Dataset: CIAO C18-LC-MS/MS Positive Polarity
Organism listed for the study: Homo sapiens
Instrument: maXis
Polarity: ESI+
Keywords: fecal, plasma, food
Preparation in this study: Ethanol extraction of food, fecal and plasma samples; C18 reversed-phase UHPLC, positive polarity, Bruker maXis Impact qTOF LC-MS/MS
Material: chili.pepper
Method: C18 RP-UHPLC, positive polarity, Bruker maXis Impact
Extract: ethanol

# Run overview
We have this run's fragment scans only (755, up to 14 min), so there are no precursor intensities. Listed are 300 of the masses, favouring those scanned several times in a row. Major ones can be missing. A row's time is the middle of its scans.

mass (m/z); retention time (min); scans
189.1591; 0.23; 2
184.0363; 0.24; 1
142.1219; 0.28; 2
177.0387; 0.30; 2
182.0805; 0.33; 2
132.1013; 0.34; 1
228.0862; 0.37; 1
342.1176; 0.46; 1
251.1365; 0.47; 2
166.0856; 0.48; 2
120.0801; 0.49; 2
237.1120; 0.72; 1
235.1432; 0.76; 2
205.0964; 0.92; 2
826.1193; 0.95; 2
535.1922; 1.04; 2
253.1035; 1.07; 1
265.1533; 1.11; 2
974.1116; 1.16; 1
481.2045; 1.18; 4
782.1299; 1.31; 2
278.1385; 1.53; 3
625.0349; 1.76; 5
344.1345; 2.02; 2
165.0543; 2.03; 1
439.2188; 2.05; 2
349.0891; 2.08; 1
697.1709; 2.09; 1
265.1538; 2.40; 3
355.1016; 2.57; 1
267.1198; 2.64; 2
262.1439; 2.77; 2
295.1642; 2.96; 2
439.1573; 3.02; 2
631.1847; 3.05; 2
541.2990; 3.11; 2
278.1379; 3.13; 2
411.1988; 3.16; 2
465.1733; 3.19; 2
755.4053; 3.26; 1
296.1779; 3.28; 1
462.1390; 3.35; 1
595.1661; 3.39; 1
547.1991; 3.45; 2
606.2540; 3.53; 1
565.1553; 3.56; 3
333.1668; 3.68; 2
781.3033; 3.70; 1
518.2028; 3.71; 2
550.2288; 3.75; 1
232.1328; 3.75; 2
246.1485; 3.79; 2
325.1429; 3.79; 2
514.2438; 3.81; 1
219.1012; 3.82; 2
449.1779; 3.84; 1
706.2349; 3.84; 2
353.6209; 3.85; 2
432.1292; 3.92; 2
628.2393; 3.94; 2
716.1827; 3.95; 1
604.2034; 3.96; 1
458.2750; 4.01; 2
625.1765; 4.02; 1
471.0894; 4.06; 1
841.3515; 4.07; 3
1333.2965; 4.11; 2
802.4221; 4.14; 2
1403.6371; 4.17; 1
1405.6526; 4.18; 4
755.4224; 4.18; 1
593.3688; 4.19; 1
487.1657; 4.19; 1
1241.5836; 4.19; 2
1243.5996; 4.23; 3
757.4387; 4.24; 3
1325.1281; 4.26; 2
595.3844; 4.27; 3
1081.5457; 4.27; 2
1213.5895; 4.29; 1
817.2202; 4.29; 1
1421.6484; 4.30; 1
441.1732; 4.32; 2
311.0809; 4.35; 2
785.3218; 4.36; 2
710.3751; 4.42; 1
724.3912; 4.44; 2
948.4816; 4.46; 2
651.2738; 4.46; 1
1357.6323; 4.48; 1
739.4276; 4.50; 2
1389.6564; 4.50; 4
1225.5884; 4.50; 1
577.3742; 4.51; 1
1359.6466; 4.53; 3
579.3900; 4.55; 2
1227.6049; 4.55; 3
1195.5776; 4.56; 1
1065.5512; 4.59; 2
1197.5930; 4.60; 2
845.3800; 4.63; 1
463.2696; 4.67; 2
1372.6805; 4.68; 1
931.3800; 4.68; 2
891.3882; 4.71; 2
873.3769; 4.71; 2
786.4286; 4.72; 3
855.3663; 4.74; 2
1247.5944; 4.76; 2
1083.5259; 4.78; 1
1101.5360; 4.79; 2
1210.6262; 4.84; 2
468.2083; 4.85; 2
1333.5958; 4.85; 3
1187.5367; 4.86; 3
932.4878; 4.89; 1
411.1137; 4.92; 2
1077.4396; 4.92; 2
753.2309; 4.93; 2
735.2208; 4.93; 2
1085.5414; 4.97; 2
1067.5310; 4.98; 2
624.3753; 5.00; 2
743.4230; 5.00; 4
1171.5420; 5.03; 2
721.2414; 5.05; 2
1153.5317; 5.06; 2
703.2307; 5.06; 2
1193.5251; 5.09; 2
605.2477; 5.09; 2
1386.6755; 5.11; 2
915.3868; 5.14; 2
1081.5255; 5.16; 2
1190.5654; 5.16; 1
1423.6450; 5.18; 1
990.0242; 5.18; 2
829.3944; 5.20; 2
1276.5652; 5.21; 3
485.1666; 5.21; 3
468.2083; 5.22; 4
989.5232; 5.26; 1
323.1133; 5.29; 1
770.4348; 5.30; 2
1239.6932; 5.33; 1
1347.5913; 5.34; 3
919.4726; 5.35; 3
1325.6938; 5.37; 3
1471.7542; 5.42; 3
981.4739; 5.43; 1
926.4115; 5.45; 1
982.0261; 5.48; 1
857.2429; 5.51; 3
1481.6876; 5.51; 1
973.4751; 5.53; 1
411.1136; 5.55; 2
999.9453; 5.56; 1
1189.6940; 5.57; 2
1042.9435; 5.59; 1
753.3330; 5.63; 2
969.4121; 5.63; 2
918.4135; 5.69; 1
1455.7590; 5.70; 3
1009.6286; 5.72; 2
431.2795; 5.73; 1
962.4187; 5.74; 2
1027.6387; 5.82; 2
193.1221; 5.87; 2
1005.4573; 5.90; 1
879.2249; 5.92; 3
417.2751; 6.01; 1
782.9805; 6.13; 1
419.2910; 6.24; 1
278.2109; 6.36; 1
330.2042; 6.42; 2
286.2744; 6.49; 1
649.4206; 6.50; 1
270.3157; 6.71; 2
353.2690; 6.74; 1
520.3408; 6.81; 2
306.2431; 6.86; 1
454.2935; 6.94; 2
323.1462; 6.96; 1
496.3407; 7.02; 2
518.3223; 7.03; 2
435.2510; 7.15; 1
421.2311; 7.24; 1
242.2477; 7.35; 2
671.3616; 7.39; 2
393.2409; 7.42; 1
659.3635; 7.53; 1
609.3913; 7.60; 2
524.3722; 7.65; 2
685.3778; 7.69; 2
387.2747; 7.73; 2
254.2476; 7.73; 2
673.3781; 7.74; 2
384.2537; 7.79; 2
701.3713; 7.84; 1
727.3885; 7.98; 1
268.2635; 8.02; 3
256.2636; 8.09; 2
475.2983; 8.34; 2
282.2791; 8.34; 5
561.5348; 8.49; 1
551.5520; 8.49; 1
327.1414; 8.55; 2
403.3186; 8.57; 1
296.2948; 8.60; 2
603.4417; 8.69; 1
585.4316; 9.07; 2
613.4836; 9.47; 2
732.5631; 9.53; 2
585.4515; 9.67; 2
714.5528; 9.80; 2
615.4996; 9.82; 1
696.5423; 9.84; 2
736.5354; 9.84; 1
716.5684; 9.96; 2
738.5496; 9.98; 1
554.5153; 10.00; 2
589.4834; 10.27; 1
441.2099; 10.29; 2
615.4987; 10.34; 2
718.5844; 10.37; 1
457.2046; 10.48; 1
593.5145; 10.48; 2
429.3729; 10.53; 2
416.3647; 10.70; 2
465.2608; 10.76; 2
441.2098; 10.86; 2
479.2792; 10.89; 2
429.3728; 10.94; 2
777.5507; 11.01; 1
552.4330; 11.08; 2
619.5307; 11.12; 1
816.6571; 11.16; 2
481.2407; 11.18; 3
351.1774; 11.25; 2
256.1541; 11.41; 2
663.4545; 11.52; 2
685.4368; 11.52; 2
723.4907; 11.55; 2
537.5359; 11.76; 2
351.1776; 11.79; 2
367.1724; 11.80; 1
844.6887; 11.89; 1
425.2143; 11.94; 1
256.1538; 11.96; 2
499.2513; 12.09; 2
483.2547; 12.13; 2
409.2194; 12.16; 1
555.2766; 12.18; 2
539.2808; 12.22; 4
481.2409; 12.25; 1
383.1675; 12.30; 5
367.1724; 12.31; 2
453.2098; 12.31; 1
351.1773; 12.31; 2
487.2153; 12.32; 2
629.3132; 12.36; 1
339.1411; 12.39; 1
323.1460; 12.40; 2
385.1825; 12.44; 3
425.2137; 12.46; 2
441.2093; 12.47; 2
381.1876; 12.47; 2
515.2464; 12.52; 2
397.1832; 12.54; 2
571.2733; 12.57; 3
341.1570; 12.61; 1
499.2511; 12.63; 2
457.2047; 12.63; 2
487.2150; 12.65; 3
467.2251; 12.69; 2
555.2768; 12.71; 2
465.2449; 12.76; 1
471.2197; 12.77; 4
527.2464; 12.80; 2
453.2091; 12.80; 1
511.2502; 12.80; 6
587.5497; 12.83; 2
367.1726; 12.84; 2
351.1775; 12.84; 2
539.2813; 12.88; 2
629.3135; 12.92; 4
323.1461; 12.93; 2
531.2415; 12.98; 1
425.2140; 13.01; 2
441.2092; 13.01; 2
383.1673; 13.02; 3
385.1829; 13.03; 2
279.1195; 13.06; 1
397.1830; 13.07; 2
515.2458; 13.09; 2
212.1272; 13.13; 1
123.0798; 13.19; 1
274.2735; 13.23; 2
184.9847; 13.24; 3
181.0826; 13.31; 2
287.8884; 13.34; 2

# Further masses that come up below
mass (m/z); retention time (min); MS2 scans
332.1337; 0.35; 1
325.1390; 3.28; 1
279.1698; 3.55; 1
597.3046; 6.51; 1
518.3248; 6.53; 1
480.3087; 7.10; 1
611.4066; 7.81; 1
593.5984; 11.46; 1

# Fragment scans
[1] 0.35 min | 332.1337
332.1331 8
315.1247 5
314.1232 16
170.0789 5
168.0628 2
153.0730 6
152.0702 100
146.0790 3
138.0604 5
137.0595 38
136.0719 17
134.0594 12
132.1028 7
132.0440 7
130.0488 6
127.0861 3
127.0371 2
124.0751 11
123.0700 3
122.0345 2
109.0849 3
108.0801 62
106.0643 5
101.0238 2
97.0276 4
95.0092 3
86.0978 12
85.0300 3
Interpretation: Mass differences fit H2O to 314.1232, C6H12O6 to 152.0702. Fragment formulas: 152.0702 C8H10NO2+, 108.0801 C7H10N+. Tentatively Pyridoxine + O-Hex, Cc1ncc(COC2OC(CO)C(O)C(O)C2O)c(CO)c1O or a related isomer (C14H21NO8, [M+H]+). Confidence 0.65. Class: Pyridines and derivatives.
Possible structures for C14H21NO8 [M+H]+ (probability): Pyridoxine + O-Hex, Cc1ncc(COC2OC(CO)C(O)C(O)C2O)c(CO)c1O 0.23 | Cc1ncc(COCC2OC(O)C(O)C(O)C2O)c(CO)c1O 0.06 | Cc1ncc(COC2(CO)OC(CO)C(O)C2O)c(CO)c1O 0.04 | other 0.67

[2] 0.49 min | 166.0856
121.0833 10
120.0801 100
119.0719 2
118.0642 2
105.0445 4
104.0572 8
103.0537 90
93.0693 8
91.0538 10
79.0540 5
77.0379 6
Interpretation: Neutral losses: CH2O2 (formic acid (or H2O + CO)) to 120.0801, C2H5NO2 (glycine) to 91.0538. Marker ions: 120.0801 phenylalanine immonium, 91.0538 benzyl/tropylium. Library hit: Phenylalanine; C9H11NO2; [M+H]+; NC(Cc1ccccc1)C(=O)O. Compound class: Organic acids and derivatives / Carboxylic acids and derivatives.

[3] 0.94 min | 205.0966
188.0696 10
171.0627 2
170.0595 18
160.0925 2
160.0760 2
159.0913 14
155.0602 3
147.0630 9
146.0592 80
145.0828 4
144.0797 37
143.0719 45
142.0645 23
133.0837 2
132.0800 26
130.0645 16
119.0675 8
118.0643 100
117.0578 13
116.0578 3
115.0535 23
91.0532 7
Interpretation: Assigned product ions: 146.0592 C9H8NO+, 144.0797 C10H10N+, 132.0800 C9H10N+, 118.0643 C8H8N+. Putatively Tryptophan (C11H12N2O2, [M+H]+): c1cccc2[nH]cc(CC(N)C(=O)O)c12. Belongs to Indoles and derivatives.

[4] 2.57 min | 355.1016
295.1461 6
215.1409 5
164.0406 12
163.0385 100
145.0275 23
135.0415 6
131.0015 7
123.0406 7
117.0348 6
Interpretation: Marker ions: 163.0385 caffeoyl acylium. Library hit: Chlorogenic Acid; C16H18O9; [M+H]+; O=C(C=Cc1ccc(O)c(O)c1)OC1CC(O)(C(=O)O)CC(O)C1O. The isomer Cryptochlorogenic acid (O=C(C=Cc1ccc(O)c(O)c1)OC1C(O)CC(O)(C(=O)O)CC1O) fits about as well. Belongs to Organooxygen compounds.

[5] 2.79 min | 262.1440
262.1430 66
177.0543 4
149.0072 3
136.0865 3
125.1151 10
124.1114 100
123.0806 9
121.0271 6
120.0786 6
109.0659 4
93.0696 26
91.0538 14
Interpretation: Tentatively Cochlearine, CN1C2CCC1CC(OC(=O)c1cccc(O)c1)C2 or a related isomer (C15H19NO3, [M+H]+). Confidence 0.54.
Possible structures for C15H19NO3 [M+H]+ (probability): Cochlearine, CN1C2CCC1CC(OC(=O)c1cccc(O)c1)C2 0.39 | O-(4-Hydroxybenzoyl)tropine, CN1C2CCC1CC(OC(=O)c1ccc(O)cc1)C2 0.30 | other 0.31

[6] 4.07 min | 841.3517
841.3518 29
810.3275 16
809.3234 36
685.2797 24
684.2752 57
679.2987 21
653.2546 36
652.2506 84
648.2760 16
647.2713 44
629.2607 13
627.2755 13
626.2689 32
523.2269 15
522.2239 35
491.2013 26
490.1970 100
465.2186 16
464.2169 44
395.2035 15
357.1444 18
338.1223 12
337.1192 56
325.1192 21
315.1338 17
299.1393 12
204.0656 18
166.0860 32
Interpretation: Mass differences fit CH4O to 809.3234, C6H10O5 to 679.2987. Fragment formulas: 809.3234 C40H49N4O14+, 204.0656 C11H10NO3+, 166.0860 C9H12NO2+. Tentatively COC(=O)C1C(=O)c2c([nH]c(Cc3[nH]c(C=O)c(C)c3CCOC3OC(CO)C(O)C(O)C3O)c2C)C1c1[nH]c(CC2NC(=O)C(C(O)CO)=C2C)c(C)c1CCC(=O)O or a related isomer (C41H52N4O15, [M+H]+). Confidence 0.69. Class: Tetrapyrroles and derivatives.

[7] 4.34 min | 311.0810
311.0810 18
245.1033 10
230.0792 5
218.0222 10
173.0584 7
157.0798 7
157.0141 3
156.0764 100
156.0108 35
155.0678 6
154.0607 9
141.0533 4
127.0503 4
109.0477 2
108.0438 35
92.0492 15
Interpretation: Assigned ions: 156.0764 C6H10N3O2+, 156.0108 C6H6NO2S+, 108.0438 C6H6NO+. [M+H]+ of C12H14N4O4S, probably Sulfadimethoxine, COc1cc(NS(=O)(=O)c2ccc(N)cc2)nc(OC)n1. Confidence 0.79. Class: Benzene and substituted derivatives.
Possible structures for C12H14N4O4S [M+H]+ (probability): Sulfadimethoxine, COc1cc(NS(=O)(=O)c2ccc(N)cc2)nc(OC)n1 0.79 | sulphamoprine, COc1cc(OC)nc(NS(=O)(=O)c2ccc(N)cc2)n1 0.09 | Sulfadoxine, COc1ncnc(NS(=O)(=O)c2ccc(N)cc2)c1OC 0.05 | other 0.07

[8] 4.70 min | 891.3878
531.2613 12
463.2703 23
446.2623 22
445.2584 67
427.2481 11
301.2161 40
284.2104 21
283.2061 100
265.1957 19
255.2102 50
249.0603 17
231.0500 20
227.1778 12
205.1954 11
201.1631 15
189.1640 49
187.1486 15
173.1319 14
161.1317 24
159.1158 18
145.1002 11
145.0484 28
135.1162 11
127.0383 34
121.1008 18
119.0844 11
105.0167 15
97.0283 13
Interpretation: Fragments: 445.2584 C26H37O6+, 301.2161 C20H29O2+, 283.2061 C20H27O+, 255.2102 C19H27+, 189.1640 C14H21+, 127.0383 C6H7O3+. Tentatively C=C1CC23CCC4C(C)(C(=O)OC5OC(COC(=O)CC(=O)O)C(O)C(O)C5O)CCCC4(C)C2CCC1(OC1OC(CO)C(O)C(O)C1OC1OC(CO)C(O)C(O)C1O)C3 or a related isomer (C41H62O21, [M+H]+). Confidence 0.52. Class: Prenol lipids.
Possible structures for C41H62O21 [M+H]+ (probability): C=C1CC23CCC4C(C)(C(=O)OC5OC(COC(=O)CC(=O)O)C(O)C(O)C5O)CCCC4(C)C2CCC1(OC1OC(CO)C(O)C(O)C1OC1OC(CO)C(O)C(O)C1O)C3 0.18 | C=C1CC23CCC4C(C)(C(=O)OC5OC(CO)C(O)C(O)C5O)CCCC4(C)C2CCC1(OC1OC(CO)C(O)C(O)C1OC1OC(COC(=O)CC(=O)O)C(O)C(O)C1O)C3 0.08 | other 0.74

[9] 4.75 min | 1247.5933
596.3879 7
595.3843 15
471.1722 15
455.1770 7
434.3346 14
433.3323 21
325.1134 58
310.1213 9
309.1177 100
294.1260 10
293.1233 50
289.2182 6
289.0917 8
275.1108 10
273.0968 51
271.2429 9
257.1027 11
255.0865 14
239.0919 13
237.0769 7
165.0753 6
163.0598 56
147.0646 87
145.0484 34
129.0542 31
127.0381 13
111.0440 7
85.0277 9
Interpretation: Assigned product ions: 325.1134 C12H21O10+, 309.1177 C12H21O9+, 163.0598 C6H11O5+, 147.0646 C6H11O4+. Tentatively C=CC(C)(CCC=C(C)CCC=C(C)CCC=C(C)COC1OC(COC2OC(C)C(O)C(O)C2O)C(OC2OC(C)C(OC3OC(CO)C(O)C(O)C3O)C(O)C2O)C(O)C1O)OC1OC(CO)C(O)C(O)C1OC1OC(CO)C(O)C(O)C1O or a related isomer (C56H94O30, [M+H]+). Confidence 0.52. Class: Prenol lipids.

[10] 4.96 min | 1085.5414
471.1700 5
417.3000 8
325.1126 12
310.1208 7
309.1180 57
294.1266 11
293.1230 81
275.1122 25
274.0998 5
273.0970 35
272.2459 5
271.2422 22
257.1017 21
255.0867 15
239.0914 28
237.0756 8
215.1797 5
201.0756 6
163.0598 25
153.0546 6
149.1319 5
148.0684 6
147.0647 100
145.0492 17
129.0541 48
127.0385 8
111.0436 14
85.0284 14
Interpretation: Peaks explained: 293.1230 C12H21O8+, 147.0647 C6H11O4+. Level 2: Capsianoside ii | C50H84O25 | [M+H]+ | C=CC(C)(CCC=C(C)CCC=C(C)CCC=C(C)COC1OC(C)C(O)C(OC2OC(COC3OC(C)C(O)C(O)C3O)C(O)C(O)C2O)C1O)OC1OC(CO)C(O)C(O)C1OC1OC(CO)C(O)C(O)C1O Regioisomers cannot be ruled out by MS2. Class: Lipids and lipid-like molecules > Prenol lipids.

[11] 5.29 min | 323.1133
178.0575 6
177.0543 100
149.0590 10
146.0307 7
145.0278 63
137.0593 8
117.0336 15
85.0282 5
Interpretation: Mass differences fit C6H10O4 to 177.0543. Tentatively COc1cc(C=CC(=O)OC2C(C)OC(O)C(O)C2O)ccc1O or a related isomer (C16H20O8, [M+H-H2O]+). Confidence 0.52. Class: Cinnamic acids and derivatives.
Possible structures for C16H20O8 [M+H-H2O]+ (probability): COc1cc(C=CC(=O)OC2C(C)OC(O)C(O)C2O)ccc1O 0.40 | COc1cc(C=CC(=O)OC2C(O)C(C)OC(O)C2O)ccc1O 0.06 | COc1cc(C=CC(=O)OC2C(O)OC(C)C(O)C2O)ccc1O 0.06 | other 0.48

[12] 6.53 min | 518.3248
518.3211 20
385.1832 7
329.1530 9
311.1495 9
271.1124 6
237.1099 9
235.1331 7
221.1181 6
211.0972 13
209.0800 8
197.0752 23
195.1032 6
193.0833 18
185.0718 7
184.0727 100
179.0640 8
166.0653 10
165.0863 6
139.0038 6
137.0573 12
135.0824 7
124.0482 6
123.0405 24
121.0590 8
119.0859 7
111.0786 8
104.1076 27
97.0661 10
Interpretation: Peaks explained: 211.0972 C11H15O4+, 184.0727 C5H15NO4P+, 166.0653 C12H8N+, 104.1076 C5H14NO+. Fragments are those of a lysophosphatidylcholine. Mass fits LPC 18:3, C26H48NO7P, as [M+H]+.

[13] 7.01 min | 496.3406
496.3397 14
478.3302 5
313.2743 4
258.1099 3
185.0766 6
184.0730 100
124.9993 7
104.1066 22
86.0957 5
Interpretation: Assigned ions: 184.0730 C5H15NO4P+, 124.9993 C2H6O4P+, 104.1066 C5H14NO+. LPC 16:0, C24H50NO7P, [M+H]+; lysophosphatidylcholine by its class-specific fragments.

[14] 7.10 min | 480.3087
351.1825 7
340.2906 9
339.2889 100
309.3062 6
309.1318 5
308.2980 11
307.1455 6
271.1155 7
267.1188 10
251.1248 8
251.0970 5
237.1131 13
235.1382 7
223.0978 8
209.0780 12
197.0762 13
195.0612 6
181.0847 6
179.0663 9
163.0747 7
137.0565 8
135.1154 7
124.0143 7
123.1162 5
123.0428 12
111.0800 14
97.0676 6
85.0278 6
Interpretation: Fragment formulas: 339.2889 C21H39O3+, 251.1248 C14H19O4+, 237.1131 C13H17O4+, 163.0747 C10H11O2+, 123.0428 C7H7O2+, 111.0800 C7H11O+. LPE 18:1, C23H46NO7P, [M+H]+; lysophosphatidylethanolamine by its class-specific fragments.

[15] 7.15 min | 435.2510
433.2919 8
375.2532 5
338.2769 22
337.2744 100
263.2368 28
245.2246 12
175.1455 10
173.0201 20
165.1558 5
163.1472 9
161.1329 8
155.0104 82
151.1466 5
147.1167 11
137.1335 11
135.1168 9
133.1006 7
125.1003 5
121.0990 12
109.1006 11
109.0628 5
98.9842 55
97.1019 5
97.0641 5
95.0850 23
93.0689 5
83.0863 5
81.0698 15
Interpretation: Mass differences fit H3PO4 to 337.2744. Assigned product ions: 337.2744 C21H37O3+, 155.0104 C3H8O5P+. A weak lead: LPA 18:2, C21H39O7P, [M+H]+. Confidence 0.57.

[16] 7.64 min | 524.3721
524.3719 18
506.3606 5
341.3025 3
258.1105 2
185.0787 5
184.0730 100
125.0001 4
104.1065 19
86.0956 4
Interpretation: Fragment formulas: 184.0730 C5H15NO4P+, 104.1065 C5H14NO+. [M+H]+ of LPC 18:0, C26H54NO7P (rule-based lipid annotation).

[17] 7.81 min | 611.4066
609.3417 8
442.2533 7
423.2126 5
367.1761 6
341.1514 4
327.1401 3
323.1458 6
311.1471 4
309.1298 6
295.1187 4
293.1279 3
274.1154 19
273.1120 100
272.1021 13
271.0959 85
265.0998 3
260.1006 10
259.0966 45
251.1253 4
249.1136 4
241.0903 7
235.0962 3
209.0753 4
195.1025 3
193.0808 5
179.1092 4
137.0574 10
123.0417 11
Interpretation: Peaks explained: 273.1120 C16H17O4+, 271.0959 C16H15O4+. [M+H]+ of C36H54N2O6; best candidate, uncertain: 6'',7''-dihydro-5',5'''-dicapsaicin, COc1cc(CNC(=O)CCCCC=CC(C)C)cc(-c2cc(CNC(=O)CCCCCCC(C)C)cc(OC)c2O)c1O. Confidence 0.69. Class: Benzene and substituted derivatives.
Possible structures for C36H54N2O6 [M+H]+ (probability): 6'',7''-dihydro-5',5'''-dicapsaicin, COc1cc(CNC(=O)CCCCC=CC(C)C)cc(-c2cc(CNC(=O)CCCCCCC(C)C)cc(OC)c2O)c1O 0.69 | other 0.31

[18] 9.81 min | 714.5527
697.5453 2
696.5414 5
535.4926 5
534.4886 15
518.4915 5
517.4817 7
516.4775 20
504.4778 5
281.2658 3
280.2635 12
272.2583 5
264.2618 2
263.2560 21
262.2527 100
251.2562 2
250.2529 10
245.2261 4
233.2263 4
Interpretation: Mass differences fit C6H12O6 to 534.4886. Assigned product ions: 534.4886 C34H64NO3+, 516.4775 C34H62NO2+, 262.2527 C18H32N+. A weak lead: HexCer 34:2;O3, C40H75NO9, [M+H]+. Confidence 0.53.

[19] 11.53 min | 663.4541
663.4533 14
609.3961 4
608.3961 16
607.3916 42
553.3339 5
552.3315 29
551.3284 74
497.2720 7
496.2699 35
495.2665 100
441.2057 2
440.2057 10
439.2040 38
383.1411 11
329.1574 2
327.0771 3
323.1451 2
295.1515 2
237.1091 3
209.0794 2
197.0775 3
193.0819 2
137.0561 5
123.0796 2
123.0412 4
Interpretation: Fragments: 551.3284 C34H48O4P+, 495.2665 C30H40O4P+. [M+H]+, C42H63O4P, CC(C)(C)c1ccc(OP(=O)(Oc2ccc(C(C)(C)C)cc2C(C)(C)C)Oc2ccc(C(C)(C)C)cc2C(C)(C)C)c(C(C)(C)C)c1, Tris(2,4-di-tert-butylphenyl)phosphate [level 2]. Class: Organic acids and derivatives / Organic phosphoric acids and derivatives.

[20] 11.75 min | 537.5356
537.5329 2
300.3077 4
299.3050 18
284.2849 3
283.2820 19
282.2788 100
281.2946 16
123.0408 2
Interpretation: Fragments: 299.3050 C18H39N2O+, 282.2788 C18H36NO+, 281.2946 C18H37N2+. Tentatively N-[2-(hexadecanoylamino)ethyl]hexadecanamide, CCCCCCCCCCCCCCCC(=O)NCCNC(=O)CCCCCCCCCCCCCCC or a related isomer (C34H68N2O2, [M+H]+). Confidence 0.68. Class: Fatty Acyls.

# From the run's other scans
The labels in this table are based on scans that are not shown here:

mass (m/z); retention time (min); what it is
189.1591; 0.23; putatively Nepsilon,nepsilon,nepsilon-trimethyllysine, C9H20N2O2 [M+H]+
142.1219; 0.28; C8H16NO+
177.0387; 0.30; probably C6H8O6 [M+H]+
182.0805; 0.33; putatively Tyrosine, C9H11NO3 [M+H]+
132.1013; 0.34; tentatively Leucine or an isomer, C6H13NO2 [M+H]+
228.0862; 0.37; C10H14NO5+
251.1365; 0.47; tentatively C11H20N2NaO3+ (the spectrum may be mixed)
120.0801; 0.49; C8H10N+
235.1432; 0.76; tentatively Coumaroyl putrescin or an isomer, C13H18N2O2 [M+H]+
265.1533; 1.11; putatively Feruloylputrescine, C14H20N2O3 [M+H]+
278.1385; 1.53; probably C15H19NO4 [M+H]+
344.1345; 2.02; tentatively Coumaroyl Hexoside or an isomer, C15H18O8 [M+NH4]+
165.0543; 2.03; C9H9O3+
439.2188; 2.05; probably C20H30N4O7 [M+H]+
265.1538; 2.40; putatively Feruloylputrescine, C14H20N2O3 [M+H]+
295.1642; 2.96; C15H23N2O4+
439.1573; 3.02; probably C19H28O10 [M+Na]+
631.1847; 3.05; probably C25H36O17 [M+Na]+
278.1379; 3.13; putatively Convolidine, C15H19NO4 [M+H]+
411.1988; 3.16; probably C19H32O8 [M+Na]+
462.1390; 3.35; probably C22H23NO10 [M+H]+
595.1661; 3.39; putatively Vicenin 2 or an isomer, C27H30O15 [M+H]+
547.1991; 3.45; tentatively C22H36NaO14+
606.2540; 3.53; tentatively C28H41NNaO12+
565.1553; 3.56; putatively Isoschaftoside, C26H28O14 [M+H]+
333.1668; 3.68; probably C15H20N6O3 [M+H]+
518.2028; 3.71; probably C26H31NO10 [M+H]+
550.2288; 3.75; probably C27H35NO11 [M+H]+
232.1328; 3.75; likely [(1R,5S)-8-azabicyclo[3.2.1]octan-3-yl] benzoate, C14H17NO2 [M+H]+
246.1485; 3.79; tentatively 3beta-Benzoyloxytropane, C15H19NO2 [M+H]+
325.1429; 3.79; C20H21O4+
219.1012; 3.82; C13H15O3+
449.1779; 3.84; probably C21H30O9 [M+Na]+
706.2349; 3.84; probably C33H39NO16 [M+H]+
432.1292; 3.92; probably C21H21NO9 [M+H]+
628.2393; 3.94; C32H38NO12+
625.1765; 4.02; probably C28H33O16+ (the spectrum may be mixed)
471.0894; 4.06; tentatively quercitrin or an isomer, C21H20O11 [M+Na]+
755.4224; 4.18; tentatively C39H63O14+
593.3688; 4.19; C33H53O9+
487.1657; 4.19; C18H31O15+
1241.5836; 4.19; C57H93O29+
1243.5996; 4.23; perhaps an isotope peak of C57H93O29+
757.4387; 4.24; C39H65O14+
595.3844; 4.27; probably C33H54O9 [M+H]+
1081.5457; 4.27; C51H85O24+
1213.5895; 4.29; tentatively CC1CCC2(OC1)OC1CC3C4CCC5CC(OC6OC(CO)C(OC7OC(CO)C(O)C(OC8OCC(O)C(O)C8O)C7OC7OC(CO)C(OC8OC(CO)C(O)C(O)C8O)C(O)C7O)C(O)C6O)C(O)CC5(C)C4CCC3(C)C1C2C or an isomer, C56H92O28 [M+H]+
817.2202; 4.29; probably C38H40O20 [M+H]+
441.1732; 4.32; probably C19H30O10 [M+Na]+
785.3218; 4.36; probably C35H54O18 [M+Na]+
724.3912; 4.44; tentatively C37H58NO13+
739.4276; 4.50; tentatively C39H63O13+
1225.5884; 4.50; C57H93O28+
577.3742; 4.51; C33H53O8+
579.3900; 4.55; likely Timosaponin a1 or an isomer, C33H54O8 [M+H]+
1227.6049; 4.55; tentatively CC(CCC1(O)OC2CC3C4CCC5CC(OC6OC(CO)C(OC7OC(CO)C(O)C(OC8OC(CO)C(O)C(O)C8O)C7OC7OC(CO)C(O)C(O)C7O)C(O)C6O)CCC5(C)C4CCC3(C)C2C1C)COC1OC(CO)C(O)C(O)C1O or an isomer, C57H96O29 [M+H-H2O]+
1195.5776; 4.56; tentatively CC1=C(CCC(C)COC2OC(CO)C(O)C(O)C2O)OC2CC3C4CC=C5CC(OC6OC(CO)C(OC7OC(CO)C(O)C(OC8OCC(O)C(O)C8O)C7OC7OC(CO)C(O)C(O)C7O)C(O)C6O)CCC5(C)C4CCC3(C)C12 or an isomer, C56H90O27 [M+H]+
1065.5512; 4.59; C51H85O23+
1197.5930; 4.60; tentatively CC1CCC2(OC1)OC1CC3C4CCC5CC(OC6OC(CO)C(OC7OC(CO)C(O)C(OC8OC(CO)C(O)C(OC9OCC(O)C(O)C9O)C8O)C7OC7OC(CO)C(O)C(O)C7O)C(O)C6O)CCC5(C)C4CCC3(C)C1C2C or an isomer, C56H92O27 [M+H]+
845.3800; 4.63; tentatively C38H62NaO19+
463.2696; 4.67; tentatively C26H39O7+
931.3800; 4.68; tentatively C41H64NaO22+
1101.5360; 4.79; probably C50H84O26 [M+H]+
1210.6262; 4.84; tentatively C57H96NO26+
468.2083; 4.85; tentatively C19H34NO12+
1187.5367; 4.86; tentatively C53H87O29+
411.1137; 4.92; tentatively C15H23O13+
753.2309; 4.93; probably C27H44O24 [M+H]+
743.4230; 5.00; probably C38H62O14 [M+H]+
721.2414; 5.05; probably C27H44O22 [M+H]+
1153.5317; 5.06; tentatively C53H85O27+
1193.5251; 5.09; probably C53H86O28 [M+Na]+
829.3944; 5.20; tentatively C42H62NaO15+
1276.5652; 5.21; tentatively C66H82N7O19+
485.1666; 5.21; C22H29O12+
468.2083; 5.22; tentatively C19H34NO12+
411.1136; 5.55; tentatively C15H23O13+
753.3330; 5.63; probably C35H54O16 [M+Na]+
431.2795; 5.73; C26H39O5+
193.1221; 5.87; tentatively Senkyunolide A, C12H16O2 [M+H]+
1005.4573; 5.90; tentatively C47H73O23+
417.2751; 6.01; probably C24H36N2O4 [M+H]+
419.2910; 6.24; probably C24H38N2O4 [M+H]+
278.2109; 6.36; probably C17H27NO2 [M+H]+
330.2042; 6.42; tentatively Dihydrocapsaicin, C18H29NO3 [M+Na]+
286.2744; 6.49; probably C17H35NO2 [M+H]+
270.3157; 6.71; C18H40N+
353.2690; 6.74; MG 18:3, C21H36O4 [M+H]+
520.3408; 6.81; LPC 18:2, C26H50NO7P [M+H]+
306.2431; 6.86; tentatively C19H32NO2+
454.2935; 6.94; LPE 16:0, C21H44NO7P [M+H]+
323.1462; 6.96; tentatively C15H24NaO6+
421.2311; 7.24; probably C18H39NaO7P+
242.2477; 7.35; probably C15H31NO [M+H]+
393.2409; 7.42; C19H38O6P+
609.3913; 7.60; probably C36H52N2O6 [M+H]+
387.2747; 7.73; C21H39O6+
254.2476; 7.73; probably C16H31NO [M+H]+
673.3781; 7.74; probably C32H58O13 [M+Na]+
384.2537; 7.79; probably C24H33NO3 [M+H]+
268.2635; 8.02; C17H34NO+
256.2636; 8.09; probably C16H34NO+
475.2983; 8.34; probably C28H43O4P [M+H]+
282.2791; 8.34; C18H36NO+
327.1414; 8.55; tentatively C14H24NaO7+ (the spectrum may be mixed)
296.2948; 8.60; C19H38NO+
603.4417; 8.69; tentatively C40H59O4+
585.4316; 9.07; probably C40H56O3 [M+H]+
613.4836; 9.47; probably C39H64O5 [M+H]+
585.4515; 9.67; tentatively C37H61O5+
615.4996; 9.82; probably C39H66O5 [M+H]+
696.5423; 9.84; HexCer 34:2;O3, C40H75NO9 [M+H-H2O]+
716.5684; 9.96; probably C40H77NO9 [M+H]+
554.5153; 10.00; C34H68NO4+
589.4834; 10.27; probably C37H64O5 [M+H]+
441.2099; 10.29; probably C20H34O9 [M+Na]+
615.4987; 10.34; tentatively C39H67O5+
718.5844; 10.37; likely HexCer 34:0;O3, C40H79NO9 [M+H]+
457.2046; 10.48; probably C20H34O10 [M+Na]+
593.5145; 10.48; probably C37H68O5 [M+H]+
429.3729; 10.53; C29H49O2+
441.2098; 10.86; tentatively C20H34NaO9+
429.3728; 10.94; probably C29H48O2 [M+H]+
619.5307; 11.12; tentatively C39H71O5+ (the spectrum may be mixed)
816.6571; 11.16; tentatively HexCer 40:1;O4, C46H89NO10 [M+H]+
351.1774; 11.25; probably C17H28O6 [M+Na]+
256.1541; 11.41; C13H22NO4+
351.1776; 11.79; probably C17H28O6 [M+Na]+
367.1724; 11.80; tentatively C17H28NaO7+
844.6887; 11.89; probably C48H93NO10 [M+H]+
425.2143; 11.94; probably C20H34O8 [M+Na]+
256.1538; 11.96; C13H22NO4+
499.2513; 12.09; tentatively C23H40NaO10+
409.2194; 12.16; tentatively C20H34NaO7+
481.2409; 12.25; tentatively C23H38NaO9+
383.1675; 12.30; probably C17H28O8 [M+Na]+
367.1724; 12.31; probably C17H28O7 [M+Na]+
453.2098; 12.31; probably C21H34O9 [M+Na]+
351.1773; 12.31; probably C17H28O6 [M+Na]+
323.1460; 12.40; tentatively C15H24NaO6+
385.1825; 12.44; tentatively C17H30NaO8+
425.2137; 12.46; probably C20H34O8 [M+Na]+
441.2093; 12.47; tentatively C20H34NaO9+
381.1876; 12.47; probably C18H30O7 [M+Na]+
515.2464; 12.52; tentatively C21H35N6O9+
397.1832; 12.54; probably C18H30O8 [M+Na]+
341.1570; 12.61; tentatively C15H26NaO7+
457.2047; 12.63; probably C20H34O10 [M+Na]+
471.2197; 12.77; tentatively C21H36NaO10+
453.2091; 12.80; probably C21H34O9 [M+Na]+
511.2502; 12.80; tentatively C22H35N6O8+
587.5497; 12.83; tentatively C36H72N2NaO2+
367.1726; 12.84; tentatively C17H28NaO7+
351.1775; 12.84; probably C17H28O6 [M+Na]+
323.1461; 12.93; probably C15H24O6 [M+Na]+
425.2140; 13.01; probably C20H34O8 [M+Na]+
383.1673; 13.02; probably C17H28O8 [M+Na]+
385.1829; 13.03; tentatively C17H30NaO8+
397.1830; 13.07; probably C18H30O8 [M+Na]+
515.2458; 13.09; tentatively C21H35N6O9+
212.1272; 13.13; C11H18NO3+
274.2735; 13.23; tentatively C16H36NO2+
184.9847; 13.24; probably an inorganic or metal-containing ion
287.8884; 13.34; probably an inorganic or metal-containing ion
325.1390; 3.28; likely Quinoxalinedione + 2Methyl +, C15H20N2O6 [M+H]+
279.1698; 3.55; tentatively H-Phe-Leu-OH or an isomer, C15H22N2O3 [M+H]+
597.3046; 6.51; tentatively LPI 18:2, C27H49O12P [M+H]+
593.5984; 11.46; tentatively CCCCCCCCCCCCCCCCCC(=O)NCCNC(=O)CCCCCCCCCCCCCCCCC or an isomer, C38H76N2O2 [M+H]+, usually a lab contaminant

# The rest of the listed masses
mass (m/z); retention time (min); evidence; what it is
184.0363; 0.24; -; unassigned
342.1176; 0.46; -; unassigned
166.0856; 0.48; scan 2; putatively Phenylalanine, C9H11NO2 [M+H]+
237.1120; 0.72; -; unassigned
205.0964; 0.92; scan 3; putatively Tryptophan, C11H12N2O2 [M+H]+
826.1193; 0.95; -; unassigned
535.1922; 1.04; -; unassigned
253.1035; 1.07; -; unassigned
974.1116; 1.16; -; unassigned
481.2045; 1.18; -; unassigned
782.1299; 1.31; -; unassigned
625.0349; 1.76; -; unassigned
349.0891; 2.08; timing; probably [M+Na]+ of the molecule that gives 344.1345 (tentatively Coumaroyl Hexoside or an isomer)
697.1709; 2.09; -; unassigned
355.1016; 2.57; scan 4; putatively Chlorogenic Acid or an isomer, C16H18O9 [M+H]+
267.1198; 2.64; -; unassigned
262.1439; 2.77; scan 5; tentatively Cochlearine or an isomer, C15H19NO3 [M+H]+
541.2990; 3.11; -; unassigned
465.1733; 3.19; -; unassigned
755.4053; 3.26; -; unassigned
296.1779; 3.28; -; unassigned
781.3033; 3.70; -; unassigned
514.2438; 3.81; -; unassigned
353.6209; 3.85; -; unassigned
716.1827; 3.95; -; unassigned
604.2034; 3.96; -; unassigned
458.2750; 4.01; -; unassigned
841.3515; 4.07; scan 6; tentatively COC(=O)C1C(=O)c2c([nH]c(Cc3[nH]c(C=O)c(C)c3CCOC3OC(CO)C(O)C(O)C3O)c2C)C1c1[nH]c(CC2NC(=O)C(C(O)CO)=C2C)c(C)c1CCC(=O)O or an isomer, C41H52N4O15 [M+H]+
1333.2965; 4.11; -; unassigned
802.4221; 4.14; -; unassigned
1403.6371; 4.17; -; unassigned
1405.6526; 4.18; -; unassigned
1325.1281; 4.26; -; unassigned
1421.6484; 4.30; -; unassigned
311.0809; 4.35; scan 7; likely Sulfadimethoxine, C12H14N4O4S [M+H]+, often an added standard
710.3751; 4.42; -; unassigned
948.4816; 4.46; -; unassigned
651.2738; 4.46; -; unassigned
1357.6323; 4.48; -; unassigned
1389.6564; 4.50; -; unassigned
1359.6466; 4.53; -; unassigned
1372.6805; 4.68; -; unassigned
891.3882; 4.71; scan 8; tentatively C=C1CC23CCC4C(C)(C(=O)OC5OC(COC(=O)CC(=O)O)C(O)C(O)C5O)CCCC4(C)C2CCC1(OC1OC(CO)C(O)C(O)C1OC1OC(CO)C(O)C(O)C1O)C3 or an isomer, C41H62O21 [M+H]+
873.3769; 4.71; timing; probably [M+H-H2O]+ of the molecule that gives 891.3882 (C41H62O21)
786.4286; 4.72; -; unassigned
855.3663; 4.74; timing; probably [M+H-2H2O]+ of the molecule that gives 891.3882 (C41H62O21)
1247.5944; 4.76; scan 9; tentatively C=CC(C)(CCC=C(C)CCC=C(C)CCC=C(C)COC1OC(COC2OC(C)C(O)C(O)C2O)C(OC2OC(C)C(OC3OC(CO)C(O)C(O)C3O)C(O)C2O)C(O)C1O)OC1OC(CO)C(O)C(O)C1OC1OC(CO)C(O)C(O)C1O or an isomer, C56H94O30 [M+H]+
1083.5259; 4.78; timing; probably [M+H-H2O]+ of the molecule that gives 1101.5360 (C50H84O26)
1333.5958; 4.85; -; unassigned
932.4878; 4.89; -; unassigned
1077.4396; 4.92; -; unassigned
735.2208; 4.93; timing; probably [M+H-H2O]+ of the molecule that gives 753.2309 (C27H44O24)
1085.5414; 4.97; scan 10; putatively Capsianoside ii or an isomer, C50H84O25 [M+H]+
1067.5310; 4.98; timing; probably [M+H-H2O]+ of the molecule that gives 1085.5414 (putatively Capsianoside ii or an isomer)
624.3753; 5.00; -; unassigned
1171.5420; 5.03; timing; probably [M+H]+ of the molecule that gives 1193.5251 (C53H86O28)
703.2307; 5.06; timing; probably [M+H-H2O]+ of the molecule that gives 721.2414 (C27H44O22)
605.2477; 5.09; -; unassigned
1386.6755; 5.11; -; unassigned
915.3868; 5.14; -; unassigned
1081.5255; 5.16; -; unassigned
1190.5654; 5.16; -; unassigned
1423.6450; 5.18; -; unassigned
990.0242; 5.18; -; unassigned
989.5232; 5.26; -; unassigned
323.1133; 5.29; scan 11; tentatively COc1cc(C=CC(=O)OC2C(C)OC(O)C(O)C2O)ccc1O or an isomer, C16H20O8 [M+H-H2O]+
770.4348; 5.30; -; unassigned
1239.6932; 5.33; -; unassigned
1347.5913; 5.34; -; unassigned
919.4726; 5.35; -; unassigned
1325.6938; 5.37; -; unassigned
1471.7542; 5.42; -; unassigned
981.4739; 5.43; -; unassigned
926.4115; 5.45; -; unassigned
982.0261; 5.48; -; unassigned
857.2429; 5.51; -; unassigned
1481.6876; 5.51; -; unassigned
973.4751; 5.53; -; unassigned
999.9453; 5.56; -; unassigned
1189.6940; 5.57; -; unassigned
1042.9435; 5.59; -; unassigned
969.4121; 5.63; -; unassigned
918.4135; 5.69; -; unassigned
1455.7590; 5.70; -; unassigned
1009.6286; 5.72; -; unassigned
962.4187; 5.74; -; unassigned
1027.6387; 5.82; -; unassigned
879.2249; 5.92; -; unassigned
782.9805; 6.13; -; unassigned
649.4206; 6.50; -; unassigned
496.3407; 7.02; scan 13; LPC 16:0, C24H50NO7P [M+H]+
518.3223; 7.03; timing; probably [M+Na]+ of the molecule that gives 496.3407 (LPC 16:0)
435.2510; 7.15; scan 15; tentatively LPA 18:2, C21H39O7P [M+H]+
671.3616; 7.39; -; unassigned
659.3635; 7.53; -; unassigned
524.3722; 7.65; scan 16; LPC 18:0, C26H54NO7P [M+H]+
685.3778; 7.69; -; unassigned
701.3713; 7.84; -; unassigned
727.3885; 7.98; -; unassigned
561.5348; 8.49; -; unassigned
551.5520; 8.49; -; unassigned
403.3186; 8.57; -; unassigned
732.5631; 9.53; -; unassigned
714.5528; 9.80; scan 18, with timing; probably [M+H]+ of the molecule that gives 696.5423 (HexCer 34:2;O3)
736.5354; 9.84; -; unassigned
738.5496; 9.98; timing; probably [M+Na]+ of the molecule that gives 716.5684 (C40H77NO9)
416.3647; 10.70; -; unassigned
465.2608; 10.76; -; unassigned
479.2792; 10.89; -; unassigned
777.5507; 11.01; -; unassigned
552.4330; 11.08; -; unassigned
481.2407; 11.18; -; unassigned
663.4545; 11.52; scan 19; putatively Tris(2,4-di-tert-butylphenyl)phosphate, C42H63O4P [M+H]+, usually a lab contaminant
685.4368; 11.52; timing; probably [M+Na]+ of the molecule that gives 663.4545 (putatively Tris(2,4-di-tert-butylphenyl)phosphate), usually a lab contaminant
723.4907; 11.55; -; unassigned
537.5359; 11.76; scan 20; tentatively N-[2-(hexadecanoylamino)ethyl]hexadecanamide or an isomer, C34H68N2O2 [M+H]+, usually a lab contaminant
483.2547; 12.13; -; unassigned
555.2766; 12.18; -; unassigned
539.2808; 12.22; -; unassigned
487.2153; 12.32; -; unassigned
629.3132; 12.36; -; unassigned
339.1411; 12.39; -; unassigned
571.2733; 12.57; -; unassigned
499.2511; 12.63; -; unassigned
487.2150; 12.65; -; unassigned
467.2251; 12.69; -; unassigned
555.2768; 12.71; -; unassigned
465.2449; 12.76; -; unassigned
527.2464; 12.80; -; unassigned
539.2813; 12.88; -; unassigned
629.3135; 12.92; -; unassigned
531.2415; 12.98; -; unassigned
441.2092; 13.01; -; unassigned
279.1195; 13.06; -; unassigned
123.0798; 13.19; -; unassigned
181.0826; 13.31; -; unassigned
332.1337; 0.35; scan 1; tentatively Pyridoxine + O-Hex or an isomer, C14H21NO8 [M+H]+
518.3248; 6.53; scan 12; LPC 18:3, C26H48NO7P [M+H]+
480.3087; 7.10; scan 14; LPE 18:1, C23H46NO7P [M+H]+
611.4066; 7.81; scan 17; tentatively 6'',7''-dihydro-5',5'''-dicapsaicin, C36H54N2O6 [M+H]+

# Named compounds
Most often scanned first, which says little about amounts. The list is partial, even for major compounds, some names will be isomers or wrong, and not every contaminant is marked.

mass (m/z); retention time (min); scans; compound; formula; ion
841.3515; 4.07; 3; tentatively COC(=O)C1C(=O)c2c([nH]c(Cc3[nH]c(C=O)c(C)c3CCOC3OC(CO)C(O)C(O)C3O)c2C)C1c1[nH]c(CC2NC(=O)C(C(O)CO)=C2C)c(C)c1CCC(=O)O or an isomer; C41H52N4O15; [M+H]+
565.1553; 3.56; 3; putatively Isoschaftoside; C26H28O14; [M+H]+
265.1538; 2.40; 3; putatively Feruloylputrescine; C14H20N2O3; [M+H]+
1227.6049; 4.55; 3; tentatively CC(CCC1(O)OC2CC3C4CCC5CC(OC6OC(CO)C(OC7OC(CO)C(O)C(OC8OC(CO)C(O)C(O)C8O)C7OC7OC(CO)C(O)C(O)C7O)C(O)C6O)CCC5(C)C4CCC3(C)C2C1C)COC1OC(CO)C(O)C(O)C1O or an isomer; C57H96O29; [M+H-H2O]+
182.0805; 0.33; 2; putatively Tyrosine; C9H11NO3; [M+H]+
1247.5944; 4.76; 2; tentatively C=CC(C)(CCC=C(C)CCC=C(C)CCC=C(C)COC1OC(COC2OC(C)C(O)C(O)C2O)C(OC2OC(C)C(OC3OC(CO)C(O)C(O)C3O)C(O)C2O)C(O)C1O)OC1OC(CO)C(O)C(O)C1OC1OC(CO)C(O)C(O)C1O or an isomer; C56H94O30; [M+H]+
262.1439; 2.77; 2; tentatively Cochlearine or an isomer; C15H19NO3; [M+H]+
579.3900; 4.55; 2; likely Timosaponin a1 or an isomer; C33H54O8; [M+H]+
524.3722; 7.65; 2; LPC 18:0; C26H54NO7P; [M+H]+
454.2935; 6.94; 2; LPE 16:0; C21H44NO7P; [M+H]+
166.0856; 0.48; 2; putatively Phenylalanine; C9H11NO2; [M+H]+
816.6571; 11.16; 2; tentatively HexCer 40:1;O4; C46H89NO10; [M+H]+
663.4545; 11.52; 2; putatively Tris(2,4-di-tert-butylphenyl)phosphate, usually a lab contaminant; C42H63O4P; [M+H]+
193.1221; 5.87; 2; tentatively Senkyunolide A; C12H16O2; [M+H]+
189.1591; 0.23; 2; putatively Nepsilon,nepsilon,nepsilon-trimethyllysine; C9H20N2O2; [M+H]+
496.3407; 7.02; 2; LPC 16:0; C24H50NO7P; [M+H]+
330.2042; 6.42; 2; tentatively Dihydrocapsaicin; C18H29NO3; [M+Na]+
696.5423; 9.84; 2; HexCer 34:2;O3; C40H75NO9; [M+H-H2O]+
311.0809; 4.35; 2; likely Sulfadimethoxine, often an added standard; C12H14N4O4S; [M+H]+
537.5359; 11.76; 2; tentatively N-[2-(hexadecanoylamino)ethyl]hexadecanamide or an isomer, usually a lab contaminant; C34H68N2O2; [M+H]+
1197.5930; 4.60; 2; tentatively CC1CCC2(OC1)OC1CC3C4CCC5CC(OC6OC(CO)C(OC7OC(CO)C(O)C(OC8OC(CO)C(O)C(OC9OCC(O)C(O)C9O)C8O)C7OC7OC(CO)C(O)C(O)C7O)C(O)C6O)CCC5(C)C4CCC3(C)C1C2C or an isomer; C56H92O27; [M+H]+
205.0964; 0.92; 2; putatively Tryptophan; C11H12N2O2; [M+H]+
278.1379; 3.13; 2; putatively Convolidine; C15H19NO4; [M+H]+
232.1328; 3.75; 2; likely [(1R,5S)-8-azabicyclo[3.2.1]octan-3-yl] benzoate; C14H17NO2; [M+H]+
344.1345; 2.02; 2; tentatively Coumaroyl Hexoside or an isomer; C15H18O8; [M+NH4]+
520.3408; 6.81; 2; LPC 18:2; C26H50NO7P; [M+H]+
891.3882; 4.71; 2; tentatively C=C1CC23CCC4C(C)(C(=O)OC5OC(COC(=O)CC(=O)O)C(O)C(O)C5O)CCCC4(C)C2CCC1(OC1OC(CO)C(O)C(O)C1OC1OC(CO)C(O)C(O)C1O)C3 or an isomer; C41H62O21; [M+H]+
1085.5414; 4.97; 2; putatively Capsianoside ii or an isomer; C50H84O25; [M+H]+
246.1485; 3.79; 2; tentatively 3beta-Benzoyloxytropane; C15H19NO2; [M+H]+
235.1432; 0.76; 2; tentatively Coumaroyl putrescin or an isomer; C13H18N2O2; [M+H]+
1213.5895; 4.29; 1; tentatively CC1CCC2(OC1)OC1CC3C4CCC5CC(OC6OC(CO)C(OC7OC(CO)C(O)C(OC8OCC(O)C(O)C8O)C7OC7OC(CO)C(OC8OC(CO)C(O)C(O)C8O)C(O)C7O)C(O)C6O)C(O)CC5(C)C4CCC3(C)C1C2C or an isomer; C56H92O28; [M+H]+
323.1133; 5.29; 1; tentatively COc1cc(C=CC(=O)OC2C(C)OC(O)C(O)C2O)ccc1O or an isomer; C16H20O8; [M+H-H2O]+
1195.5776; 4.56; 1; tentatively CC1=C(CCC(C)COC2OC(CO)C(O)C(O)C2O)OC2CC3C4CC=C5CC(OC6OC(CO)C(OC7OC(CO)C(O)C(OC8OCC(O)C(O)C8O)C7OC7OC(CO)C(O)C(O)C7O)C(O)C6O)CCC5(C)C4CCC3(C)C12 or an isomer; C56H90O27; [M+H]+
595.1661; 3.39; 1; putatively Vicenin 2 or an isomer; C27H30O15; [M+H]+
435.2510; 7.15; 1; tentatively LPA 18:2; C21H39O7P; [M+H]+
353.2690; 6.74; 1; MG 18:3; C21H36O4; [M+H]+
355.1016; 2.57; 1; putatively Chlorogenic Acid or an isomer; C16H18O9; [M+H]+
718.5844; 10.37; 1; likely HexCer 34:0;O3; C40H79NO9; [M+H]+
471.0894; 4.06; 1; tentatively quercitrin or an isomer; C21H20O11; [M+Na]+
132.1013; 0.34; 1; tentatively Leucine or an isomer; C6H13NO2; [M+H]+
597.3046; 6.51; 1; tentatively LPI 18:2; C27H49O12P; [M+H]+
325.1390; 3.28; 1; likely Quinoxalinedione + 2Methyl +; C15H20N2O6; [M+H]+
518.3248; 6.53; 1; LPC 18:3; C26H48NO7P; [M+H]+
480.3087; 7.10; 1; LPE 18:1; C23H46NO7P; [M+H]+
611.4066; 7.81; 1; tentatively 6'',7''-dihydro-5',5'''-dicapsaicin; C36H54N2O6; [M+H]+
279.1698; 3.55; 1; tentatively H-Phe-Leu-OH or an isomer; C15H22N2O3; [M+H]+
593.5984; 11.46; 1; tentatively CCCCCCCCCCCCCCCCCC(=O)NCCNC(=O)CCCCCCCCCCCCCCCCC or an isomer, usually a lab contaminant; C38H76N2O2; [M+H]+
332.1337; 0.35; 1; tentatively Pyridoxine + O-Hex or an isomer; C14H21NO8; [M+H]+